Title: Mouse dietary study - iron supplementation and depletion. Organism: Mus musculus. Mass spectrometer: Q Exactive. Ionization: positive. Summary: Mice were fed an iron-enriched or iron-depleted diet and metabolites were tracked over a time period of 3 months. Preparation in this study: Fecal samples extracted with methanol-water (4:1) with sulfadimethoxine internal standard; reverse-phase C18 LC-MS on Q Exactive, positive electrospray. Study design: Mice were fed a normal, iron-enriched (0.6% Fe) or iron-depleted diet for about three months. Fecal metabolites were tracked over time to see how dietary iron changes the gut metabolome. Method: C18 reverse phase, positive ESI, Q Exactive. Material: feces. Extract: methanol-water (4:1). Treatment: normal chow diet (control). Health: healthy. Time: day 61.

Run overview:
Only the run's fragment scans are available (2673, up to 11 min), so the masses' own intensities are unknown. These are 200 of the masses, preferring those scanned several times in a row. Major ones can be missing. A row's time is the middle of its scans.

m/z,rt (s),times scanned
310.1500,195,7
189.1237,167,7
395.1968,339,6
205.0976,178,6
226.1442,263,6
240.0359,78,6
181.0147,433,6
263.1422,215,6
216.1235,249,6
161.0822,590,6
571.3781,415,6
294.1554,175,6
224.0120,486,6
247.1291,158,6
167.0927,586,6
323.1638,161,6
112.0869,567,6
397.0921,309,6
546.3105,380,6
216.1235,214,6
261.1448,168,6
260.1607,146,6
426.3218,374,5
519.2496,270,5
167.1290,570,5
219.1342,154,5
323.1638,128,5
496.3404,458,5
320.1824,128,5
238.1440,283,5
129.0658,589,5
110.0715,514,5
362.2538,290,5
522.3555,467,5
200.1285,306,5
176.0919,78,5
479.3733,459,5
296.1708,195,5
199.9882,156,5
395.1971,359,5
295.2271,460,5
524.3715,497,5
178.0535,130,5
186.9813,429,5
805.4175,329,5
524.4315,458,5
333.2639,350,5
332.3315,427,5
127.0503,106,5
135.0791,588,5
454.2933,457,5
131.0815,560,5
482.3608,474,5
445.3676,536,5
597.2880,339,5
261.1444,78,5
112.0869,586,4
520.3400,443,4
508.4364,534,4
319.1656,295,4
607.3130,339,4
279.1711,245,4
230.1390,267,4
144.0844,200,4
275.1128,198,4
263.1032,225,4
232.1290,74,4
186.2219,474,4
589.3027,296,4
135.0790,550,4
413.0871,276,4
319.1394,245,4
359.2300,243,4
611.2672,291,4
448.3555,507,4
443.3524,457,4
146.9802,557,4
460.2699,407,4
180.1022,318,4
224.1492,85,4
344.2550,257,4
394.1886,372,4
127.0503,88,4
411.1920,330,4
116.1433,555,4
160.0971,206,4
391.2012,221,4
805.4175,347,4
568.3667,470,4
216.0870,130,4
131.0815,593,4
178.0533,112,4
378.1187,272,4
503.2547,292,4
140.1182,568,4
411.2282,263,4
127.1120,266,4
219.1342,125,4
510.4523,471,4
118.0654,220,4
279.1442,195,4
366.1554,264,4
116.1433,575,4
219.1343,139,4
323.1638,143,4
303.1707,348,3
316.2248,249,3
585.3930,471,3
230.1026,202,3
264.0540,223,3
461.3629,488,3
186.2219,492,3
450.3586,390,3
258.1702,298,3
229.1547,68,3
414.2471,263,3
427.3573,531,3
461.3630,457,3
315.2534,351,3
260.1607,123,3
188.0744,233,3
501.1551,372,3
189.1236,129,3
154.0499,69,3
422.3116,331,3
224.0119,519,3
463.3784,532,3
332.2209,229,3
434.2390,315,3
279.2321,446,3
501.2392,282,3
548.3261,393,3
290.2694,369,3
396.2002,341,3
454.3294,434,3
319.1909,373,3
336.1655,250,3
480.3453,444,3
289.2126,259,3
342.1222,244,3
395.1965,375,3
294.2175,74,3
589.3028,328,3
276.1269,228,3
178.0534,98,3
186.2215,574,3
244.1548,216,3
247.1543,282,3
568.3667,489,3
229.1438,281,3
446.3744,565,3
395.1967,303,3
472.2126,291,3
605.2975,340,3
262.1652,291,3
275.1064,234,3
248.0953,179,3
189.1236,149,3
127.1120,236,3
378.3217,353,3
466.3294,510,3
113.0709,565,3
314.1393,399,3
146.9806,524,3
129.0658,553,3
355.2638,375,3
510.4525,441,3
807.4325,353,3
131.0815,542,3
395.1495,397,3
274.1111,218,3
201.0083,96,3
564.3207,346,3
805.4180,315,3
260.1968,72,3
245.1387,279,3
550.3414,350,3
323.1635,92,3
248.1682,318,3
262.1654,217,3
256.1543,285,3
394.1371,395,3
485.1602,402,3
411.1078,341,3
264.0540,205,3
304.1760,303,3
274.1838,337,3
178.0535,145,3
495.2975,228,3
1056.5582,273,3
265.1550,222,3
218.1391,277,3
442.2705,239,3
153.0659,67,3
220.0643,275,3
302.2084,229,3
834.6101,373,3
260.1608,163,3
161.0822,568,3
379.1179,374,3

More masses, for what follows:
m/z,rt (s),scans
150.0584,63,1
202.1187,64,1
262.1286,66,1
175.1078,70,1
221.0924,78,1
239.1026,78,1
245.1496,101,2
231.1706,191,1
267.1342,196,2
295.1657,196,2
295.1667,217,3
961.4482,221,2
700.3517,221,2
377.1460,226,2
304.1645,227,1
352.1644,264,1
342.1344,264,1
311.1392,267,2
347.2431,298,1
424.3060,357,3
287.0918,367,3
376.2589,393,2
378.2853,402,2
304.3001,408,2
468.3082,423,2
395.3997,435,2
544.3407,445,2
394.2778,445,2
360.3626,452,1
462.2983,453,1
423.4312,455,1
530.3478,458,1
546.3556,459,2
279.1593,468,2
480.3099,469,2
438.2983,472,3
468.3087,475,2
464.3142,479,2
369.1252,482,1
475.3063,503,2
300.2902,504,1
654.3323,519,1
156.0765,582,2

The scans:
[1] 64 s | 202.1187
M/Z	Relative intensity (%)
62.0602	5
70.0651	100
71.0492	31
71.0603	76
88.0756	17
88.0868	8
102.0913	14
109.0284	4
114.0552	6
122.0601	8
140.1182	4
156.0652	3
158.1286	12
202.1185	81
Formula C8H15N3O3, ion [M+H]+. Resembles 2-Oxo-5-(3,3-dimethylguanidine-1-yl)pentanoic acid (N=C(NCCCC(=O)C(=O)O)N(C)C) but not peak for peak; possibly an isomer.
Fragment ions: 70.0651 C4H8N+ | 71.0603 C3H7N2+ | 88.0868 C3H10N3+ | 114.0552 C5H8NO2+ loss of C3H8N2O | 140.1182 C7H14N3+ loss of CH2O3 | 158.1286 C7H16N3O+ loss of CO2 | 202.1185 C8H16N3O3+ (precursor)

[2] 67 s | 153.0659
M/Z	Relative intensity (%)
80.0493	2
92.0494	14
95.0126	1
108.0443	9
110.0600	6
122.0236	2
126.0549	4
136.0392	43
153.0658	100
N1-Methyl-2-pyridone-5-carboxamide, Cn1cc(C(N)=O)ccc1=O; C7H8N2O2, [M+H]+. No standard was run. Likely class: Pyridines and derivatives.
Fragment ions: 80.0493 C5H6N+ loss of C2H3NO2 | 92.0494 C6H6N+ loss of CH3NO2 | 108.0443 C6H6NO+ loss of CH3NO | 110.0600 C6H8NO+ loss of HNCO | 122.0236 C6H4NO2+ loss of CH5N | 126.0549 C6H8NO2+ loss of HCN | 136.0392 C7H6NO2+ loss of NH3 | 153.0658 C7H9N2O2+ (precursor)
Structure candidates for C7H8N2O2 [M+H]+, most likely first: N1-Methyl-2-pyridone-5-carboxamide, Cn1cc(C(N)=O)ccc1=O (0.95) | other (0.05)

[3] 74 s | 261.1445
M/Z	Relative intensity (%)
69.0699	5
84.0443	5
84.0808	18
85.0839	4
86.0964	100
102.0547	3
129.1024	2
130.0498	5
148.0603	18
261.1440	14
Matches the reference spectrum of Leu-Glu. Formula C11H20N2O5, ion [M+H]+, structure CC(C)CC(N)C(=O)NC(CCC(=O)O)C(=O)O. No standard was run, so an isomer is possible. (Organic acids and derivatives / Carboxylic acids and derivatives).
Fragment ions: 69.0699 C5H9+ | 84.0443 C4H6NO+ | 84.0808 C5H10N+ | 86.0964 C5H12N+ | 102.0547 C4H8NO2+ | 129.1024 C6H13N2O+ | 130.0498 C5H8NO3+ | 148.0603 C5H10NO4+ | 261.1440 C11H21N2O5+ (precursor)

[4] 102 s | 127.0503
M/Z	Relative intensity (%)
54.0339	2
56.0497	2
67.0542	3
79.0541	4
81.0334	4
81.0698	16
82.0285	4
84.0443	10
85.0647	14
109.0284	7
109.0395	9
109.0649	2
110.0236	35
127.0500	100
[M+H]+ of C5H6N2O2, probably Thymine, Cc1cnc(O)nc1O. Likely class: Diazines.
Fragment ions: 54.0339 C3H4N+ loss of C2H3NO2 | 56.0497 C3H6N+ loss of C2HNO2 | 82.0285 C4H4NO+ loss of CH3NO | 84.0443 C4H6NO+ loss of HNCO | 109.0395 C5H5N2O+ loss of H2O | 110.0236 C5H4NO2+ loss of NH3 | 127.0500 C5H7N2O2+ (precursor)
Structure candidates for C5H6N2O2 [M+H]+, most likely first: Thymine, Cc1cnc(O)nc1O (0.86) | other (0.14)

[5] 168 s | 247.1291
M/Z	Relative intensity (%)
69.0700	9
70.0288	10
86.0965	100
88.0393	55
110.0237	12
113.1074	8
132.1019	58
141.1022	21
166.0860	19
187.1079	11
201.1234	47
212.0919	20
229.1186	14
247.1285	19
Formula C10H18N2O5, ion [M+H]+. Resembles aspartylleucine (CC(C)CC(NC(=O)C(N)CC(=O)O)C(=O)O) but not peak for peak; possibly an isomer. Compound class: Organic acids and derivatives / Carboxylic acids and derivatives.
Fragment ions: 69.0700 C5H9+ | 70.0288 C3H4NO+ | 86.0965 C5H12N+ | 88.0393 C3H6NO2+ | 110.0237 C5H4NO2+ | 113.1074 C6H13N2+ | 132.1019 C6H14NO2+ | 141.1022 C7H13N2O+ | 166.0860 C9H12NO2+ | 187.1079 C8H15N2O3+ loss of C2H4O2 | 201.1234 C9H17N2O3+ loss of CH2O2 | 212.0919 C10H14NO4+ loss of H2O + NH3 | 229.1186 C10H17N2O4+ loss of H2O | 247.1285 C10H19N2O5+ (precursor)

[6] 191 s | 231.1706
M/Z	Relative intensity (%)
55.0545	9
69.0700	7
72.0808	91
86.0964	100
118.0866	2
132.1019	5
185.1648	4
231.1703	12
[M+H]+ of C11H22N2O3; a weak lead is ValylIsoleucine, CCC(C)C(NC(=O)C(N)C(C)C)C(=O)O or something close to it. Likely class: Carboxylic acids and derivatives.
Fragment ions: 55.0545 C4H7+ | 69.0700 C5H9+ | 72.0808 C4H10N+ | 86.0964 C5H12N+ | 132.1019 C6H14NO2+ loss of C5H9NO | 231.1703 C11H23N2O3+ (precursor)

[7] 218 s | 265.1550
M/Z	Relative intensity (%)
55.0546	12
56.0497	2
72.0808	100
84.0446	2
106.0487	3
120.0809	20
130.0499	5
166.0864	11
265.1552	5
Likely Valylphenylalanine, CC(C)C(N)C(=O)NC(Cc1ccccc1)C(=O)O or a close isomer (C14H20N2O3, [M+H]+). Likely class: Carboxylic acids and derivatives.
Fragment ions: 55.0546 C4H7+ | 72.0808 C4H10N+ | 120.0809 C8H10N+ | 130.0499 C5H8NO3+ | 166.0864 C9H12NO2+ loss of C5H9NO | 265.1552 C14H21N2O3+ (precursor)

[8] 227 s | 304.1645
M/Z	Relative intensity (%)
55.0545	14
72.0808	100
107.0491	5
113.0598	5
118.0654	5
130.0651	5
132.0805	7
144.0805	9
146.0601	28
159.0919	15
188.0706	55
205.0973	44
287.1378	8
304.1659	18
Level 3: C16H21N3O3 | [M+H]+ | Val-trp or isomer | CC(C)C(N)C(=O)NC(Cc1c[nH]c2ccccc12)C(=O)O. Compound class: Organic acids and derivatives / Carboxylic acids and derivatives.
Fragment ions: 55.0545 C4H7+ | 72.0808 C4H10N+ | 130.0651 C9H8N+ | 132.0805 C9H10N+ | 144.0805 C10H10N+ | 146.0601 C9H8NO+ | 159.0919 C10H11N2+ | 188.0706 C11H10NO2+ | 205.0973 C11H13N2O2+ loss of C5H9NO | 304.1659 C16H22N3O3+ (precursor)

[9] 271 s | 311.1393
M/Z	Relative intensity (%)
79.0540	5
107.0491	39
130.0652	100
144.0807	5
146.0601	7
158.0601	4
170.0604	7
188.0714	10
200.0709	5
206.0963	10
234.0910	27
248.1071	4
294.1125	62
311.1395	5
[M+H]+ of C18H18N2O3; a weak lead is O=C(O)C(Cc1c[nH]c2ccccc12)NCc1ccc(O)cc1 or something close to it.
Fragment ions: 79.0540 C6H7+ | 107.0491 C7H7O+ | 130.0652 C9H8N+ | 144.0807 C10H10N+ | 146.0601 C9H8NO+ | 170.0604 C11H8NO+ | 188.0714 C11H10NO2+ | 200.0709 C12H10NO2+ | 206.0963 C15H12N+ | 234.0910 C16H12NO+ loss of C2H7NO2 | 248.1071 C17H14NO+ loss of CH5NO2 | 294.1125 C18H16NO3+ loss of NH3 | 311.1395 C18H19N2O3+ (precursor)
Structure candidates for C18H18N2O3 [M+H]+, most likely first: O=C(O)C(Cc1c[nH]c2ccccc12)NCc1ccc(O)cc1 (0.31) | other (0.69)

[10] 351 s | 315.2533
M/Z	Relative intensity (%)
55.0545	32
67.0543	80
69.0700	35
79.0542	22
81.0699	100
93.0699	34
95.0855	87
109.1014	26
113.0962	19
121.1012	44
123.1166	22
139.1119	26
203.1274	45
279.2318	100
Tentatively the lipid FA 18:1;O2 (C18H34O4, [M+H]+).
Fragment ions: 55.0545 C4H7+ | 67.0543 C5H7+ | 69.0700 C5H9+ | 79.0542 C6H7+ | 81.0699 C6H9+ | 93.0699 C7H9+ | 95.0855 C7H11+ | 109.1014 C8H13+ | 113.0962 C7H13O+ | 121.1012 C9H13+ | 123.1166 C9H15+ | 139.1119 C9H15O+ | 203.1274 C10H19O4+ | 279.2318 C18H31O2+ loss of 2 H2O

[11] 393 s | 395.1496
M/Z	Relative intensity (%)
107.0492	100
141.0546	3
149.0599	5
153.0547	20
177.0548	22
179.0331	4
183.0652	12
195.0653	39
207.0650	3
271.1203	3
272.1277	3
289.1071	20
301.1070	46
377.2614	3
[M+H]+ of C23H22O6; best candidate, uncertain: COc1cc(O)c(Cc2ccccc2O)c(O)c1C(=O)CCc1ccc(O)cc1. Likely class: Diarylheptanoids.
Fragment ions: 107.0492 C7H7O+ | 149.0599 C9H9O2+ | 153.0547 C8H9O3+ | 177.0548 C10H9O3+ | 183.0652 C9H11O4+ | 195.0653 C10H11O4+ | 289.1071 C16H17O5+ | 301.1070 C17H17O5+ loss of C6H6O
Structure candidates for C23H22O6 [M+H]+, most likely first: COc1cc(O)c(Cc2ccccc2O)c(O)c1C(=O)CCc1ccc(O)cc1 (0.60) | other (0.40)

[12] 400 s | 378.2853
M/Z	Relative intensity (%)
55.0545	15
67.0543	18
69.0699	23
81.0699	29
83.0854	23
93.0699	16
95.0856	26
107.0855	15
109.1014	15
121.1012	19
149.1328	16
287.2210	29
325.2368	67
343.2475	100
Tentatively the lipid MG 16:1;O2 (C19H36O6, [M+NH4]+).
Fragment ions: 55.0545 C4H7+ | 67.0543 C5H7+ | 69.0699 C5H9+ | 81.0699 C6H9+ | 83.0854 C6H11+ | 93.0699 C7H9+ | 95.0856 C7H11+ | 107.0855 C8H11+ | 109.1014 C8H13+ | 121.1012 C9H13+ | 149.1328 C11H17+ | 287.2210 C16H31O4+ loss of C3H9NO2 | 325.2368 C19H33O4+ loss of 2 H2O + NH3 | 343.2475 C19H35O5+ loss of H2O + NH3

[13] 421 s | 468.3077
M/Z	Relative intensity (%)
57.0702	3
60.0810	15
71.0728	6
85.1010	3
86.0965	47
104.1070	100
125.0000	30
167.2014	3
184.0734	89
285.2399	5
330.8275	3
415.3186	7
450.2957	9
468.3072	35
Fragments are those of a lysophosphatidylcholine. Mass fits LPC 14:0, C22H46NO7P, as [M+H]+.
Fragment ions: 60.0810 C3H10N+ | 86.0965 C5H12N+ | 104.1070 C5H14NO+ | 125.0000 C2H6O4P+ | 184.0734 C5H15NO4P+ | 468.3072 C22H47NO7P+ (precursor)

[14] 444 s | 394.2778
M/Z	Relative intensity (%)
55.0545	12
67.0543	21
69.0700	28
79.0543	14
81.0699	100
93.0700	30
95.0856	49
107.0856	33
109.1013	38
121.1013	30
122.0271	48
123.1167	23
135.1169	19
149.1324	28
[M+H]+ of C23H39NO2S; best candidate, uncertain: S-geranylgeranyl-cysteine, CC(C)=CCCC(C)=CCCC(C)=CCCC(C)=CCSCC(N)C(=O)O. Likely class: Prenol lipids.
Fragment ions: 55.0545 C4H7+ | 67.0543 C5H7+ | 69.0700 C5H9+ | 79.0543 C6H7+ | 81.0699 C6H9+ | 93.0700 C7H9+ | 95.0856 C7H11+ | 107.0856 C8H11+ | 109.1013 C8H13+ | 121.1013 C9H13+ | 122.0271 C3H8NO2S+ | 123.1167 C9H15+ | 135.1169 C10H15+ | 149.1324 C11H17+
Structure candidates for C23H39NO2S [M+H]+, most likely first: S-geranylgeranyl-cysteine, CC(C)=CCCC(C)=CCCC(C)=CCCC(C)=CCSCC(N)C(=O)O (0.59) | CC(C)=CCCC(C)=CCC(C=C(C)CCC=C(C)C)SCC(N)C(=O)O (0.06) | CC(C)=CCCC(C)=CCCC(C)=CCCC(C)=CCNC(CS)C(=O)O (0.05) | CC(C)=CCCC(C)=CCCC(C)=CCCC(C)=CCOC(=O)C(N)CS (0.03) | other (0.27)

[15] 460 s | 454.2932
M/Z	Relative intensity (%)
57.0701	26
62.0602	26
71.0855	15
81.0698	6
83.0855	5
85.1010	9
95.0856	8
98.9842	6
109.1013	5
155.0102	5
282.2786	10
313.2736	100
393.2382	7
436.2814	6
Lipid: LPE 16:0 (C21H44NO7P, [M+H]+).
Fragment ions: 57.0701 C4H9+ | 62.0602 C2H8NO+ | 71.0855 C5H11+ | 81.0698 C6H9+ | 83.0855 C6H11+ | 85.1010 C6H13+ | 95.0856 C7H11+ | 98.9842 H4O4P+ | 109.1013 C8H13+ | 155.0102 C3H8O5P+ | 282.2786 C18H36NO+ | 313.2736 C19H37O3+ | 436.2814 C21H43NO6P+ loss of H2O

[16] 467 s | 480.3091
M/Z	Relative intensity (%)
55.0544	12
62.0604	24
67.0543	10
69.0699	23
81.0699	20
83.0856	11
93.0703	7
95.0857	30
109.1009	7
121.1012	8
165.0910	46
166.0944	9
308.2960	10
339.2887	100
[M+H]+ of LPE 18:1, C23H46NO7P (rule-based lipid annotation).
Fragment ions: 55.0544 C4H7+ | 62.0604 C2H8NO+ | 67.0543 C5H7+ | 69.0699 C5H9+ | 81.0699 C6H9+ | 83.0856 C6H11+ | 93.0703 C7H9+ | 95.0857 C7H11+ | 109.1009 C8H13+ | 121.1012 C9H13+ | 165.0910 C10H13O2+ | 308.2960 C20H38NO+ | 339.2887 C21H39O3+

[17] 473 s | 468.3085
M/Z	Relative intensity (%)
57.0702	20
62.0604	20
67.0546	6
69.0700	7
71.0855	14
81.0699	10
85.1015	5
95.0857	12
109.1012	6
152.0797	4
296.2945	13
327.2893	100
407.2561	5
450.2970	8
lysophosphatidylethanolamine; LPE 17:0; C22H46NO7P; [M+H]+. The spectrum gives chain length, not branching or attachment site.
Fragment ions: 57.0702 C4H9+ | 62.0604 C2H8NO+ | 67.0546 C5H7+ | 69.0700 C5H9+ | 71.0855 C5H11+ | 81.0699 C6H9+ | 85.1015 C6H13+ | 95.0857 C7H11+ | 109.1012 C8H13+ | 296.2945 C19H38NO+ | 327.2893 C20H39O3+ | 407.2561 C20H40O6P+ loss of C2H7NO | 450.2970 C22H45NO6P+ loss of H2O

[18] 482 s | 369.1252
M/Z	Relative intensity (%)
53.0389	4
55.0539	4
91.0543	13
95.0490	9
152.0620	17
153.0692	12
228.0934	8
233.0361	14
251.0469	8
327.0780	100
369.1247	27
[M+H]+ of C21H21O4P; a weak lead is diphenyl (4-propan-2-ylphenyl) phosphate, CC(C)c1ccc(OP(=O)(Oc2ccccc2)Oc2ccccc2)cc1 or something close to it. Likely class: Organic phosphoric acids and derivatives.
Fragment ions: 53.0389 C4H5+ | 91.0543 C7H7+ | 95.0490 C6H7O+ | 152.0620 C12H8+• | 153.0692 C12H9+ | 233.0361 C12H10O3P+ | 251.0469 C12H12O4P+ | 327.0780 C18H16O4P+ loss of C3H6 | 369.1247 C21H22O4P+ (precursor)

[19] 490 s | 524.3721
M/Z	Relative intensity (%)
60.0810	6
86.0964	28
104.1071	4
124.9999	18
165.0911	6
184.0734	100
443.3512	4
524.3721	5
Lipid: LPC 18:0 (C26H54NO7P, [M+H]+).
Fragment ions: 60.0810 C3H10N+ | 86.0964 C5H12N+ | 124.9999 C2H6O4P+ | 165.0911 C10H13O2+ | 184.0734 C5H15NO4P+ | 524.3721 C26H55NO7P+ (precursor)

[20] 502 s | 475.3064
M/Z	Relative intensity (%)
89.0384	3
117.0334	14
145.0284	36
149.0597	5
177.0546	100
[M+H]+ of C28H42O6; a weak lead is COc1cc(C=CC(=O)OCCCCCCCCC=CCCCCCCCC(=O)O)ccc1O or something close to it. Likely class: Cinnamic acids and derivatives.
Fragment ions: 117.0334 C8H5O+ | 145.0284 C9H5O2+ | 149.0597 C9H9O2+ | 177.0546 C10H9O3+
Structure candidates for C28H42O6 [M+H]+, most likely first: COc1cc(C=CC(=O)OCCCCCCCCC=CCCCCCCCC(=O)O)ccc1O (0.24) | COC(=O)C=CCCCCCCCCCCCCCCOC(=O)C=Cc1ccc(O)c(OC)c1 (0.12) | CCCCCCC(CC=CCCCCCCCC(=O)O)OC(=O)C=Cc1ccc(O)c(OC)c1 (0.07) | other (0.57)

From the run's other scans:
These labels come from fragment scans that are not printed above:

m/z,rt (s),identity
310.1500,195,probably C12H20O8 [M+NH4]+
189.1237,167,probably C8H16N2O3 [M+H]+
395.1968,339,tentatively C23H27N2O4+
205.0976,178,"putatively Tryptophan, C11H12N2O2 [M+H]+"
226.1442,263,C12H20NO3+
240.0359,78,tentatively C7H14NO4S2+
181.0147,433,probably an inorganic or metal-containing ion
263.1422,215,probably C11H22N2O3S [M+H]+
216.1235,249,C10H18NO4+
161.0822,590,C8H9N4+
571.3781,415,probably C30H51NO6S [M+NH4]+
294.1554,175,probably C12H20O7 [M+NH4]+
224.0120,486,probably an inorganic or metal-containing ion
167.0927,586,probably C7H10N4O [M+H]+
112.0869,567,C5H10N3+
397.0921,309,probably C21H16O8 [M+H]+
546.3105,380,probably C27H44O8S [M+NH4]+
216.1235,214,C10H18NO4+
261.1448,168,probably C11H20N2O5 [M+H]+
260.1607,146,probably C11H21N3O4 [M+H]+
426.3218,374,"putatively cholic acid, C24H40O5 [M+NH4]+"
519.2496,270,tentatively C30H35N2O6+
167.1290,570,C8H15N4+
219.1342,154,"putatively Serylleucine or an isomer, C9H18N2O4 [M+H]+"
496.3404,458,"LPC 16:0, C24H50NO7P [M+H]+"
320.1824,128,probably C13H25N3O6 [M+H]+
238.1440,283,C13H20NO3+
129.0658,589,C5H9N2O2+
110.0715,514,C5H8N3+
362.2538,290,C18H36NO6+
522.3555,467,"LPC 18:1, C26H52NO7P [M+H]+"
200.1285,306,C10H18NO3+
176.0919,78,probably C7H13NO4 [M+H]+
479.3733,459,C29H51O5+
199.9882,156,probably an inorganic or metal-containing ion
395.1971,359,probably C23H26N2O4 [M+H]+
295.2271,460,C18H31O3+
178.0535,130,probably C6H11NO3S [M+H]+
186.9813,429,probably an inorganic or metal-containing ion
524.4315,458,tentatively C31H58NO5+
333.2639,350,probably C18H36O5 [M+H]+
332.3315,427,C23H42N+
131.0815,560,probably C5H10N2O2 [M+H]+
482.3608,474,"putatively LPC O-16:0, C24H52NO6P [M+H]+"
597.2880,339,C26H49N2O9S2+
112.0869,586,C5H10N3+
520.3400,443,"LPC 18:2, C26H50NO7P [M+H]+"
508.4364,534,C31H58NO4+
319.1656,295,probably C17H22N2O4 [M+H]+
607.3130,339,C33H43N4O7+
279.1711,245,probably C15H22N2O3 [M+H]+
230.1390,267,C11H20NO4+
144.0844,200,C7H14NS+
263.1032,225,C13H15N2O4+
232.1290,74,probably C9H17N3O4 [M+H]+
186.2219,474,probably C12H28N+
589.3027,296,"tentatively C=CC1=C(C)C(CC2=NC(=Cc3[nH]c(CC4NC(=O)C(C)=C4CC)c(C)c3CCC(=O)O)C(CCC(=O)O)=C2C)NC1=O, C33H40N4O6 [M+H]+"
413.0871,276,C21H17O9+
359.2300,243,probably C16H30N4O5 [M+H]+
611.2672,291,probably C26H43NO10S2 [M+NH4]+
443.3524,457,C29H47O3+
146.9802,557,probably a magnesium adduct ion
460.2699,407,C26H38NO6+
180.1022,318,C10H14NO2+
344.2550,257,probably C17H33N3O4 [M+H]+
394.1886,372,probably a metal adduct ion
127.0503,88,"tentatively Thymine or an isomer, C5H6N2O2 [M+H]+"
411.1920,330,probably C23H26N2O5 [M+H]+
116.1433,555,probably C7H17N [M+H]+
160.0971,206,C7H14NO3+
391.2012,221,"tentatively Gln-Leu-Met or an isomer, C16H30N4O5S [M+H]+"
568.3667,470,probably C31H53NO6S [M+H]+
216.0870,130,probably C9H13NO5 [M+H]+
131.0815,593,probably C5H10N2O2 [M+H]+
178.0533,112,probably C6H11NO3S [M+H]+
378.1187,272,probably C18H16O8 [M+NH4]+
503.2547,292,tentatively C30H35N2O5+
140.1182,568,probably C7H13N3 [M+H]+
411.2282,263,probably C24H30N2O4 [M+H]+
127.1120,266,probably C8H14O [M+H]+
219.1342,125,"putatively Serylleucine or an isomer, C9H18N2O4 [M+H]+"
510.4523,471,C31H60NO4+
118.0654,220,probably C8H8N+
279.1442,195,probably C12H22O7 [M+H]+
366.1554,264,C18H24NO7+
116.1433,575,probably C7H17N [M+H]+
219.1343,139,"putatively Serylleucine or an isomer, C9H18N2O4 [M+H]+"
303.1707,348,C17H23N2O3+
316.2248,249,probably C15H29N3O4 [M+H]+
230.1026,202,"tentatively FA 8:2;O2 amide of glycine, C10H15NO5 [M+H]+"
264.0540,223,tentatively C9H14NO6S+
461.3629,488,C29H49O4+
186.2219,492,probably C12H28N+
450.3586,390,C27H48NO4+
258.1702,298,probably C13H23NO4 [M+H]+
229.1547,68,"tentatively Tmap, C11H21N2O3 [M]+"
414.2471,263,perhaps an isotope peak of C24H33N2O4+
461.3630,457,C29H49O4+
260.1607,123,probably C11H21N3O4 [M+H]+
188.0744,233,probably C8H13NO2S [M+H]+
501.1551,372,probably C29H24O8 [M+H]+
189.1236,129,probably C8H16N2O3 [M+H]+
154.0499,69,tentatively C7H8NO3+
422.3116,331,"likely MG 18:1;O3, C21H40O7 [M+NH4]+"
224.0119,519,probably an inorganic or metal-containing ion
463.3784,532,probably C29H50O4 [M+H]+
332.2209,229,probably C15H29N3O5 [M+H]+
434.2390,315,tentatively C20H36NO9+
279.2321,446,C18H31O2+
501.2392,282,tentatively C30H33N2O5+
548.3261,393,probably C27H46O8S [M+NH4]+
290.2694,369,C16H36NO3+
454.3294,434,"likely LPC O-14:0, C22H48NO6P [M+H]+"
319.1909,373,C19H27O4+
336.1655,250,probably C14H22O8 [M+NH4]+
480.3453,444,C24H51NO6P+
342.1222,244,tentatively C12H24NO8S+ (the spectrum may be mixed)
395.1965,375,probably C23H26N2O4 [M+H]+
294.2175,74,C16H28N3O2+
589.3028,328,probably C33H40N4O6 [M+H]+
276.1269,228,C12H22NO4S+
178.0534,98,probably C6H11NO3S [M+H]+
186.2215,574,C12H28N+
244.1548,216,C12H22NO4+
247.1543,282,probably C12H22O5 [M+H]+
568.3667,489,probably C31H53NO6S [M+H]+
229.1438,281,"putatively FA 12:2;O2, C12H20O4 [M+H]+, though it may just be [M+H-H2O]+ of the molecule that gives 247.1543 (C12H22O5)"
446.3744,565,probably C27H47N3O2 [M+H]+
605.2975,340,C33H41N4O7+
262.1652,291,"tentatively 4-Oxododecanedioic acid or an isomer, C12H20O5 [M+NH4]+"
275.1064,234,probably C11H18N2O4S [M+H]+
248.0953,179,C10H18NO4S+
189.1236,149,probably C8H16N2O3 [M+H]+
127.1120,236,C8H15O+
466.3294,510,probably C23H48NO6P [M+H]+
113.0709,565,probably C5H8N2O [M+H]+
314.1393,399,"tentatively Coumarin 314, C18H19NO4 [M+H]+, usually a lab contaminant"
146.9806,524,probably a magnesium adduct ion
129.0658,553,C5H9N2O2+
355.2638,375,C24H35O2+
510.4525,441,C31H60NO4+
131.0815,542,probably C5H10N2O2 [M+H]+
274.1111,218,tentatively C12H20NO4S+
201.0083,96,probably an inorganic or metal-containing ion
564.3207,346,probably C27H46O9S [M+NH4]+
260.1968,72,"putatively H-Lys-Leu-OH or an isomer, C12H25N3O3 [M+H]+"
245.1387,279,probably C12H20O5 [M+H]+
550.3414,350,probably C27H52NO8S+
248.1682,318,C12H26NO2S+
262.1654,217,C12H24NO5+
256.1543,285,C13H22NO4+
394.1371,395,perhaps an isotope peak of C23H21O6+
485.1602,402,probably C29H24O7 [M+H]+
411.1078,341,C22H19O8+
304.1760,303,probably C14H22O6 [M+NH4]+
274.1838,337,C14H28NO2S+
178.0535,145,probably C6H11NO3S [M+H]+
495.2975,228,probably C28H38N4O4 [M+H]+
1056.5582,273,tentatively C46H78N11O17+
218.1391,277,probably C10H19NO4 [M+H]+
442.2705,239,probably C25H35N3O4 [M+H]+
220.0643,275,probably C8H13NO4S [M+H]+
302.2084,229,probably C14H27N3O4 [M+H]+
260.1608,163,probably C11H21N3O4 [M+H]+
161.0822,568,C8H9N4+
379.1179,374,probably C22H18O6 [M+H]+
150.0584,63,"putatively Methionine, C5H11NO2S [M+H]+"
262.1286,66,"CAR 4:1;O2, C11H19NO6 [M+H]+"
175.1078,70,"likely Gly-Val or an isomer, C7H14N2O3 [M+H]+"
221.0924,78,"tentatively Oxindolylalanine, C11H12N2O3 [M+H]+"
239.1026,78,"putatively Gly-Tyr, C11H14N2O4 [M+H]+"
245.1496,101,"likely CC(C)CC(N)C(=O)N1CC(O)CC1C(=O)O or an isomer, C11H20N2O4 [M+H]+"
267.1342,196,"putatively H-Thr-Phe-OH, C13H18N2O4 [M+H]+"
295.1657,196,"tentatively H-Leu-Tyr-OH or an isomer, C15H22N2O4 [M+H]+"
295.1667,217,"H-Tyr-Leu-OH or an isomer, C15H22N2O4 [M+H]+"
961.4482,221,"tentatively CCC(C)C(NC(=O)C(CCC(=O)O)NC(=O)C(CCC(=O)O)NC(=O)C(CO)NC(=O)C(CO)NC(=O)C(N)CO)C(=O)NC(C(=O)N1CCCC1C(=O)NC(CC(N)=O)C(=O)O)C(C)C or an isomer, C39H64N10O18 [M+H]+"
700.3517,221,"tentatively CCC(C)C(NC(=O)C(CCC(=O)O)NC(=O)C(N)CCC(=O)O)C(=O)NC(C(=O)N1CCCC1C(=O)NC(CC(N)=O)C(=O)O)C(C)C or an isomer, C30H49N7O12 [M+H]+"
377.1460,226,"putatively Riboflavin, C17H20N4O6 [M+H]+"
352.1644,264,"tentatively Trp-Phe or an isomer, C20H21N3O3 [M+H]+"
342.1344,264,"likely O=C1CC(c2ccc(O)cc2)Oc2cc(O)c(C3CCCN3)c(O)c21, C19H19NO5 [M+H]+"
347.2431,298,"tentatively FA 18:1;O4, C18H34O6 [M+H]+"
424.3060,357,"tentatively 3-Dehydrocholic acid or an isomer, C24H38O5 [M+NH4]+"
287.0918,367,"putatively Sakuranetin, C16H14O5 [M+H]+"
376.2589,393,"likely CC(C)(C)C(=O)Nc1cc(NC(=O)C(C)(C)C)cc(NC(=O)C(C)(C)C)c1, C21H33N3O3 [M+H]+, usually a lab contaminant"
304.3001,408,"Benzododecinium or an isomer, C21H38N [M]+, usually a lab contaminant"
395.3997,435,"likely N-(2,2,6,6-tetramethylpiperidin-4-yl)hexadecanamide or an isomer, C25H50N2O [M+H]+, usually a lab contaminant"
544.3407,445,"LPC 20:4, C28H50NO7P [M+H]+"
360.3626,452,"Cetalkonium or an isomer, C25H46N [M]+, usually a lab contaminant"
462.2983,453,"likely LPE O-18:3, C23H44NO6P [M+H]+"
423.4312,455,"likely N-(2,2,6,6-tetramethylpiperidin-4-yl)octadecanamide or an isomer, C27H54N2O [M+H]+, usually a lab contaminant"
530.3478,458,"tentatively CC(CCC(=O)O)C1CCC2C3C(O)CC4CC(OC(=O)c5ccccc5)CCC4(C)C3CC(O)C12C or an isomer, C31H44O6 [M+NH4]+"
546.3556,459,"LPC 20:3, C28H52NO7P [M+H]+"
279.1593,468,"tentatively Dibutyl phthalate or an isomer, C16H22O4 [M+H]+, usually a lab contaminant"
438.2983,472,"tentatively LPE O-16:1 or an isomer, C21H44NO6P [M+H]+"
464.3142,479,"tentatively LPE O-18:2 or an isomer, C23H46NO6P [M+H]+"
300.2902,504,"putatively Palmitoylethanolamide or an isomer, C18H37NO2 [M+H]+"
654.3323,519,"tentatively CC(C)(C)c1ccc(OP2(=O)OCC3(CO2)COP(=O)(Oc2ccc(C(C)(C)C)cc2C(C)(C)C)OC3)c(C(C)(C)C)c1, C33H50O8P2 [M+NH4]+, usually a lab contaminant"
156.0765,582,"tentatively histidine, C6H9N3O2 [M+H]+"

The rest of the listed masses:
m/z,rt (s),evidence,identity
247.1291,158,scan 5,"tentatively aspartylleucine or an isomer, C10H18N2O5 [M+H]+"
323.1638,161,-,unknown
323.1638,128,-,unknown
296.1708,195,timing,probably [M+NH4]+ of the molecule that gives 279.1442 (C12H22O7)
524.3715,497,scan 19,"LPC 18:0, C26H54NO7P [M+H]+"
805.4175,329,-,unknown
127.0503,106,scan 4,"likely Thymine, C5H6N2O2 [M+H]+"
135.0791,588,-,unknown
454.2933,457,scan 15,"LPE 16:0, C21H44NO7P [M+H]+"
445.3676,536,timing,probably [M+H-H2O]+ of the molecule that gives 463.3784 (C29H50O4)
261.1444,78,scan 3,"putatively Leu-Glu or an isomer, C11H20N2O5 [M+H]+"
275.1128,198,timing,probably [M+H-H2O]+ of the molecule that gives 310.1500 (C12H20O8)
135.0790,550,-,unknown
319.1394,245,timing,probably [M+H]+ of the molecule that gives 336.1655 (C14H22O8)
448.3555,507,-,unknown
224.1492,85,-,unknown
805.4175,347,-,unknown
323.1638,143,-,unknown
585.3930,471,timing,probably [M+NH4]+ of the molecule that gives 568.3667 (C31H53NO6S)
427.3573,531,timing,probably [M+H-2H2O]+ of the molecule that gives 463.3784 (C29H50O4)
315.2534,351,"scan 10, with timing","tentatively FA 18:1;O2, C18H34O4 [M+H]+, though it may just be [M+H-H2O]+ of the molecule that gives 333.2639 (C18H36O5)"
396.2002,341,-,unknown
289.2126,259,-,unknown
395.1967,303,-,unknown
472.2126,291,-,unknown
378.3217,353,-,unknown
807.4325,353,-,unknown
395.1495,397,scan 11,"tentatively COc1cc(O)c(Cc2ccccc2O)c(O)c1C(=O)CCc1ccc(O)cc1, C23H22O6 [M+H]+"
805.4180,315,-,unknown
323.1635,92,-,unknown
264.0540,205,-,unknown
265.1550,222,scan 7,"likely Valylphenylalanine or an isomer, C14H20N2O3 [M+H]+"
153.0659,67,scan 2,"N1-Methyl-2-pyridone-5-carboxamide, C7H8N2O2 [M+H]+"
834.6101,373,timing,probably [2M+NH4]+ of the molecule that gives 426.3218 (putatively cholic acid)
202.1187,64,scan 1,"tentatively 2-Oxo-5-(3,3-dimethylguanidine-1-yl)pentanoic acid or an isomer, C8H15N3O3 [M+H]+"
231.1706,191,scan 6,"tentatively ValylIsoleucine or an isomer, C11H22N2O3 [M+H]+"
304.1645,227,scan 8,"tentatively Val-trp or an isomer, C16H21N3O3 [M+H]+"
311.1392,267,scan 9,"tentatively O=C(O)C(Cc1c[nH]c2ccccc12)NCc1ccc(O)cc1 or an isomer, C18H18N2O3 [M+H]+"
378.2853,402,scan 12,"tentatively MG 16:1;O2, C19H36O6 [M+NH4]+"
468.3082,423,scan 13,"LPC 14:0, C22H46NO7P [M+H]+"
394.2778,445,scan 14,"tentatively S-geranylgeranyl-cysteine, C23H39NO2S [M+H]+"
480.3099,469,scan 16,"LPE 18:1, C23H46NO7P [M+H]+"
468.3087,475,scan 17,"LPE 17:0, C22H46NO7P [M+H]+"
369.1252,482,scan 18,"tentatively diphenyl (4-propan-2-ylphenyl) phosphate or an isomer, C21H21O4P [M+H]+, usually a lab contaminant"
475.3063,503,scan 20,"tentatively COc1cc(C=CC(=O)OCCCCCCCCC=CCCCCCCCC(=O)O)ccc1O or an isomer, C28H42O6 [M+H]+"

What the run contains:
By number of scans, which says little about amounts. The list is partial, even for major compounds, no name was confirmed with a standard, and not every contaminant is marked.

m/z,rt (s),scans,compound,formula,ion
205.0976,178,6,putatively Tryptophan,C11H12N2O2,[M+H]+
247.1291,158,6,tentatively aspartylleucine or an isomer,C10H18N2O5,[M+H]+
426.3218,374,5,putatively cholic acid,C24H40O5,[M+NH4]+
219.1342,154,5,putatively Serylleucine or an isomer,C9H18N2O4,[M+H]+
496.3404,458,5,LPC 16:0,C24H50NO7P,[M+H]+
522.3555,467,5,LPC 18:1,C26H52NO7P,[M+H]+
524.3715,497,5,LPC 18:0,C26H54NO7P,[M+H]+
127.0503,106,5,likely Thymine,C5H6N2O2,[M+H]+
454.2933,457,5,LPE 16:0,C21H44NO7P,[M+H]+
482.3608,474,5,putatively LPC O-16:0,C24H52NO6P,[M+H]+
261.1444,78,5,putatively Leu-Glu or an isomer,C11H20N2O5,[M+H]+
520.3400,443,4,LPC 18:2,C26H50NO7P,[M+H]+
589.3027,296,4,tentatively C=CC1=C(C)C(CC2=NC(=Cc3[nH]c(CC4NC(=O)C(C)=C4CC)c(C)c3CCC(=O)O)C(CCC(=O)O)=C2C)NC1=O,C33H40N4O6,[M+H]+
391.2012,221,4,tentatively Gln-Leu-Met or an isomer,C16H30N4O5S,[M+H]+
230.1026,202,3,tentatively FA 8:2;O2 amide of glycine,C10H15NO5,[M+H]+
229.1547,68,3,tentatively Tmap,C11H21N2O3,[M]+
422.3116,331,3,likely MG 18:1;O3,C21H40O7,[M+NH4]+
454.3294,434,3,likely LPC O-14:0,C22H48NO6P,[M+H]+
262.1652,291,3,tentatively 4-Oxododecanedioic acid or an isomer,C12H20O5,[M+NH4]+
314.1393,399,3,"tentatively Coumarin 314, usually a lab contaminant",C18H19NO4,[M+H]+
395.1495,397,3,tentatively COc1cc(O)c(Cc2ccccc2O)c(O)c1C(=O)CCc1ccc(O)cc1,C23H22O6,[M+H]+
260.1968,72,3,putatively H-Lys-Leu-OH or an isomer,C12H25N3O3,[M+H]+
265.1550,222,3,likely Valylphenylalanine or an isomer,C14H20N2O3,[M+H]+
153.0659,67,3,N1-Methyl-2-pyridone-5-carboxamide,C7H8N2O2,[M+H]+
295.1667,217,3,H-Tyr-Leu-OH or an isomer,C15H22N2O4,[M+H]+
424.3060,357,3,tentatively 3-Dehydrocholic acid or an isomer,C24H38O5,[M+NH4]+
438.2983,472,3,tentatively LPE O-16:1 or an isomer,C21H44NO6P,[M+H]+
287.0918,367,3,putatively Sakuranetin,C16H14O5,[M+H]+
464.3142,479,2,tentatively LPE O-18:2 or an isomer,C23H46NO6P,[M+H]+
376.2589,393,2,"likely CC(C)(C)C(=O)Nc1cc(NC(=O)C(C)(C)C)cc(NC(=O)C(C)(C)C)c1, usually a lab contaminant",C21H33N3O3,[M+H]+
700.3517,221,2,tentatively CCC(C)C(NC(=O)C(CCC(=O)O)NC(=O)C(N)CCC(=O)O)C(=O)NC(C(=O)N1CCCC1C(=O)NC(CC(N)=O)C(=O)O)C(C)C or an isomer,C30H49N7O12,[M+H]+
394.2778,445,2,tentatively S-geranylgeranyl-cysteine,C23H39NO2S,[M+H]+
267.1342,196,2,putatively H-Thr-Phe-OH,C13H18N2O4,[M+H]+
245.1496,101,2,likely CC(C)CC(N)C(=O)N1CC(O)CC1C(=O)O or an isomer,C11H20N2O4,[M+H]+
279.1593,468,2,"tentatively Dibutyl phthalate or an isomer, usually a lab contaminant",C16H22O4,[M+H]+
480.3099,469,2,LPE 18:1,C23H46NO7P,[M+H]+
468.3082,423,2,LPC 14:0,C22H46NO7P,[M+H]+
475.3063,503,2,tentatively COc1cc(C=CC(=O)OCCCCCCCCC=CCCCCCCCC(=O)O)ccc1O or an isomer,C28H42O6,[M+H]+
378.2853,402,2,tentatively MG 16:1;O2,C19H36O6,[M+NH4]+
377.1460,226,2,putatively Riboflavin,C17H20N4O6,[M+H]+
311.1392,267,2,tentatively O=C(O)C(Cc1c[nH]c2ccccc12)NCc1ccc(O)cc1 or an isomer,C18H18N2O3,[M+H]+
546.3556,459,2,LPC 20:3,C28H52NO7P,[M+H]+
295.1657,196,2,tentatively H-Leu-Tyr-OH or an isomer,C15H22N2O4,[M+H]+
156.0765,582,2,tentatively histidine,C6H9N3O2,[M+H]+
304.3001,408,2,"Benzododecinium or an isomer, usually a lab contaminant",C21H38N,[M]+
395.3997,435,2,"likely N-(2,2,6,6-tetramethylpiperidin-4-yl)hexadecanamide or an isomer, usually a lab contaminant",C25H50N2O,[M+H]+
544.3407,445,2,LPC 20:4,C28H50NO7P,[M+H]+
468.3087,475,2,LPE 17:0,C22H46NO7P,[M+H]+
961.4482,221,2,tentatively CCC(C)C(NC(=O)C(CCC(=O)O)NC(=O)C(CCC(=O)O)NC(=O)C(CO)NC(=O)C(CO)NC(=O)C(N)CO)C(=O)NC(C(=O)N1CCCC1C(=O)NC(CC(N)=O)C(=O)O)C(C)C or an isomer,C39H64N10O18,[M+H]+
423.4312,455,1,"likely N-(2,2,6,6-tetramethylpiperidin-4-yl)octadecanamide or an isomer, usually a lab contaminant",C27H54N2O,[M+H]+
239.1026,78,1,putatively Gly-Tyr,C11H14N2O4,[M+H]+
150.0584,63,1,putatively Methionine,C5H11NO2S,[M+H]+
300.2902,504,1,putatively Palmitoylethanolamide or an isomer,C18H37NO2,[M+H]+
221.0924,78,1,tentatively Oxindolylalanine,C11H12N2O3,[M+H]+
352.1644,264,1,tentatively Trp-Phe or an isomer,C20H21N3O3,[M+H]+
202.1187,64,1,"tentatively 2-Oxo-5-(3,3-dimethylguanidine-1-yl)pentanoic acid or an isomer",C8H15N3O3,[M+H]+
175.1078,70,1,likely Gly-Val or an isomer,C7H14N2O3,[M+H]+
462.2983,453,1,likely LPE O-18:3,C23H44NO6P,[M+H]+
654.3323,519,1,"tentatively CC(C)(C)c1ccc(OP2(=O)OCC3(CO2)COP(=O)(Oc2ccc(C(C)(C)C)cc2C(C)(C)C)OC3)c(C(C)(C)C)c1, usually a lab contaminant",C33H50O8P2,[M+NH4]+
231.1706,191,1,tentatively ValylIsoleucine or an isomer,C11H22N2O3,[M+H]+
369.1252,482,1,"tentatively diphenyl (4-propan-2-ylphenyl) phosphate or an isomer, usually a lab contaminant",C21H21O4P,[M+H]+
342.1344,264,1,likely O=C1CC(c2ccc(O)cc2)Oc2cc(O)c(C3CCCN3)c(O)c21,C19H19NO5,[M+H]+
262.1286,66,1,CAR 4:1;O2,C11H19NO6,[M+H]+
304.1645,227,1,tentatively Val-trp or an isomer,C16H21N3O3,[M+H]+
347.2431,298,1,tentatively FA 18:1;O4,C18H34O6,[M+H]+
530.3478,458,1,tentatively CC(CCC(=O)O)C1CCC2C3C(O)CC4CC(OC(=O)c5ccccc5)CCC4(C)C3CC(O)C12C or an isomer,C31H44O6,[M+NH4]+
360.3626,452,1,"Cetalkonium or an isomer, usually a lab contaminant",C25H46N,[M]+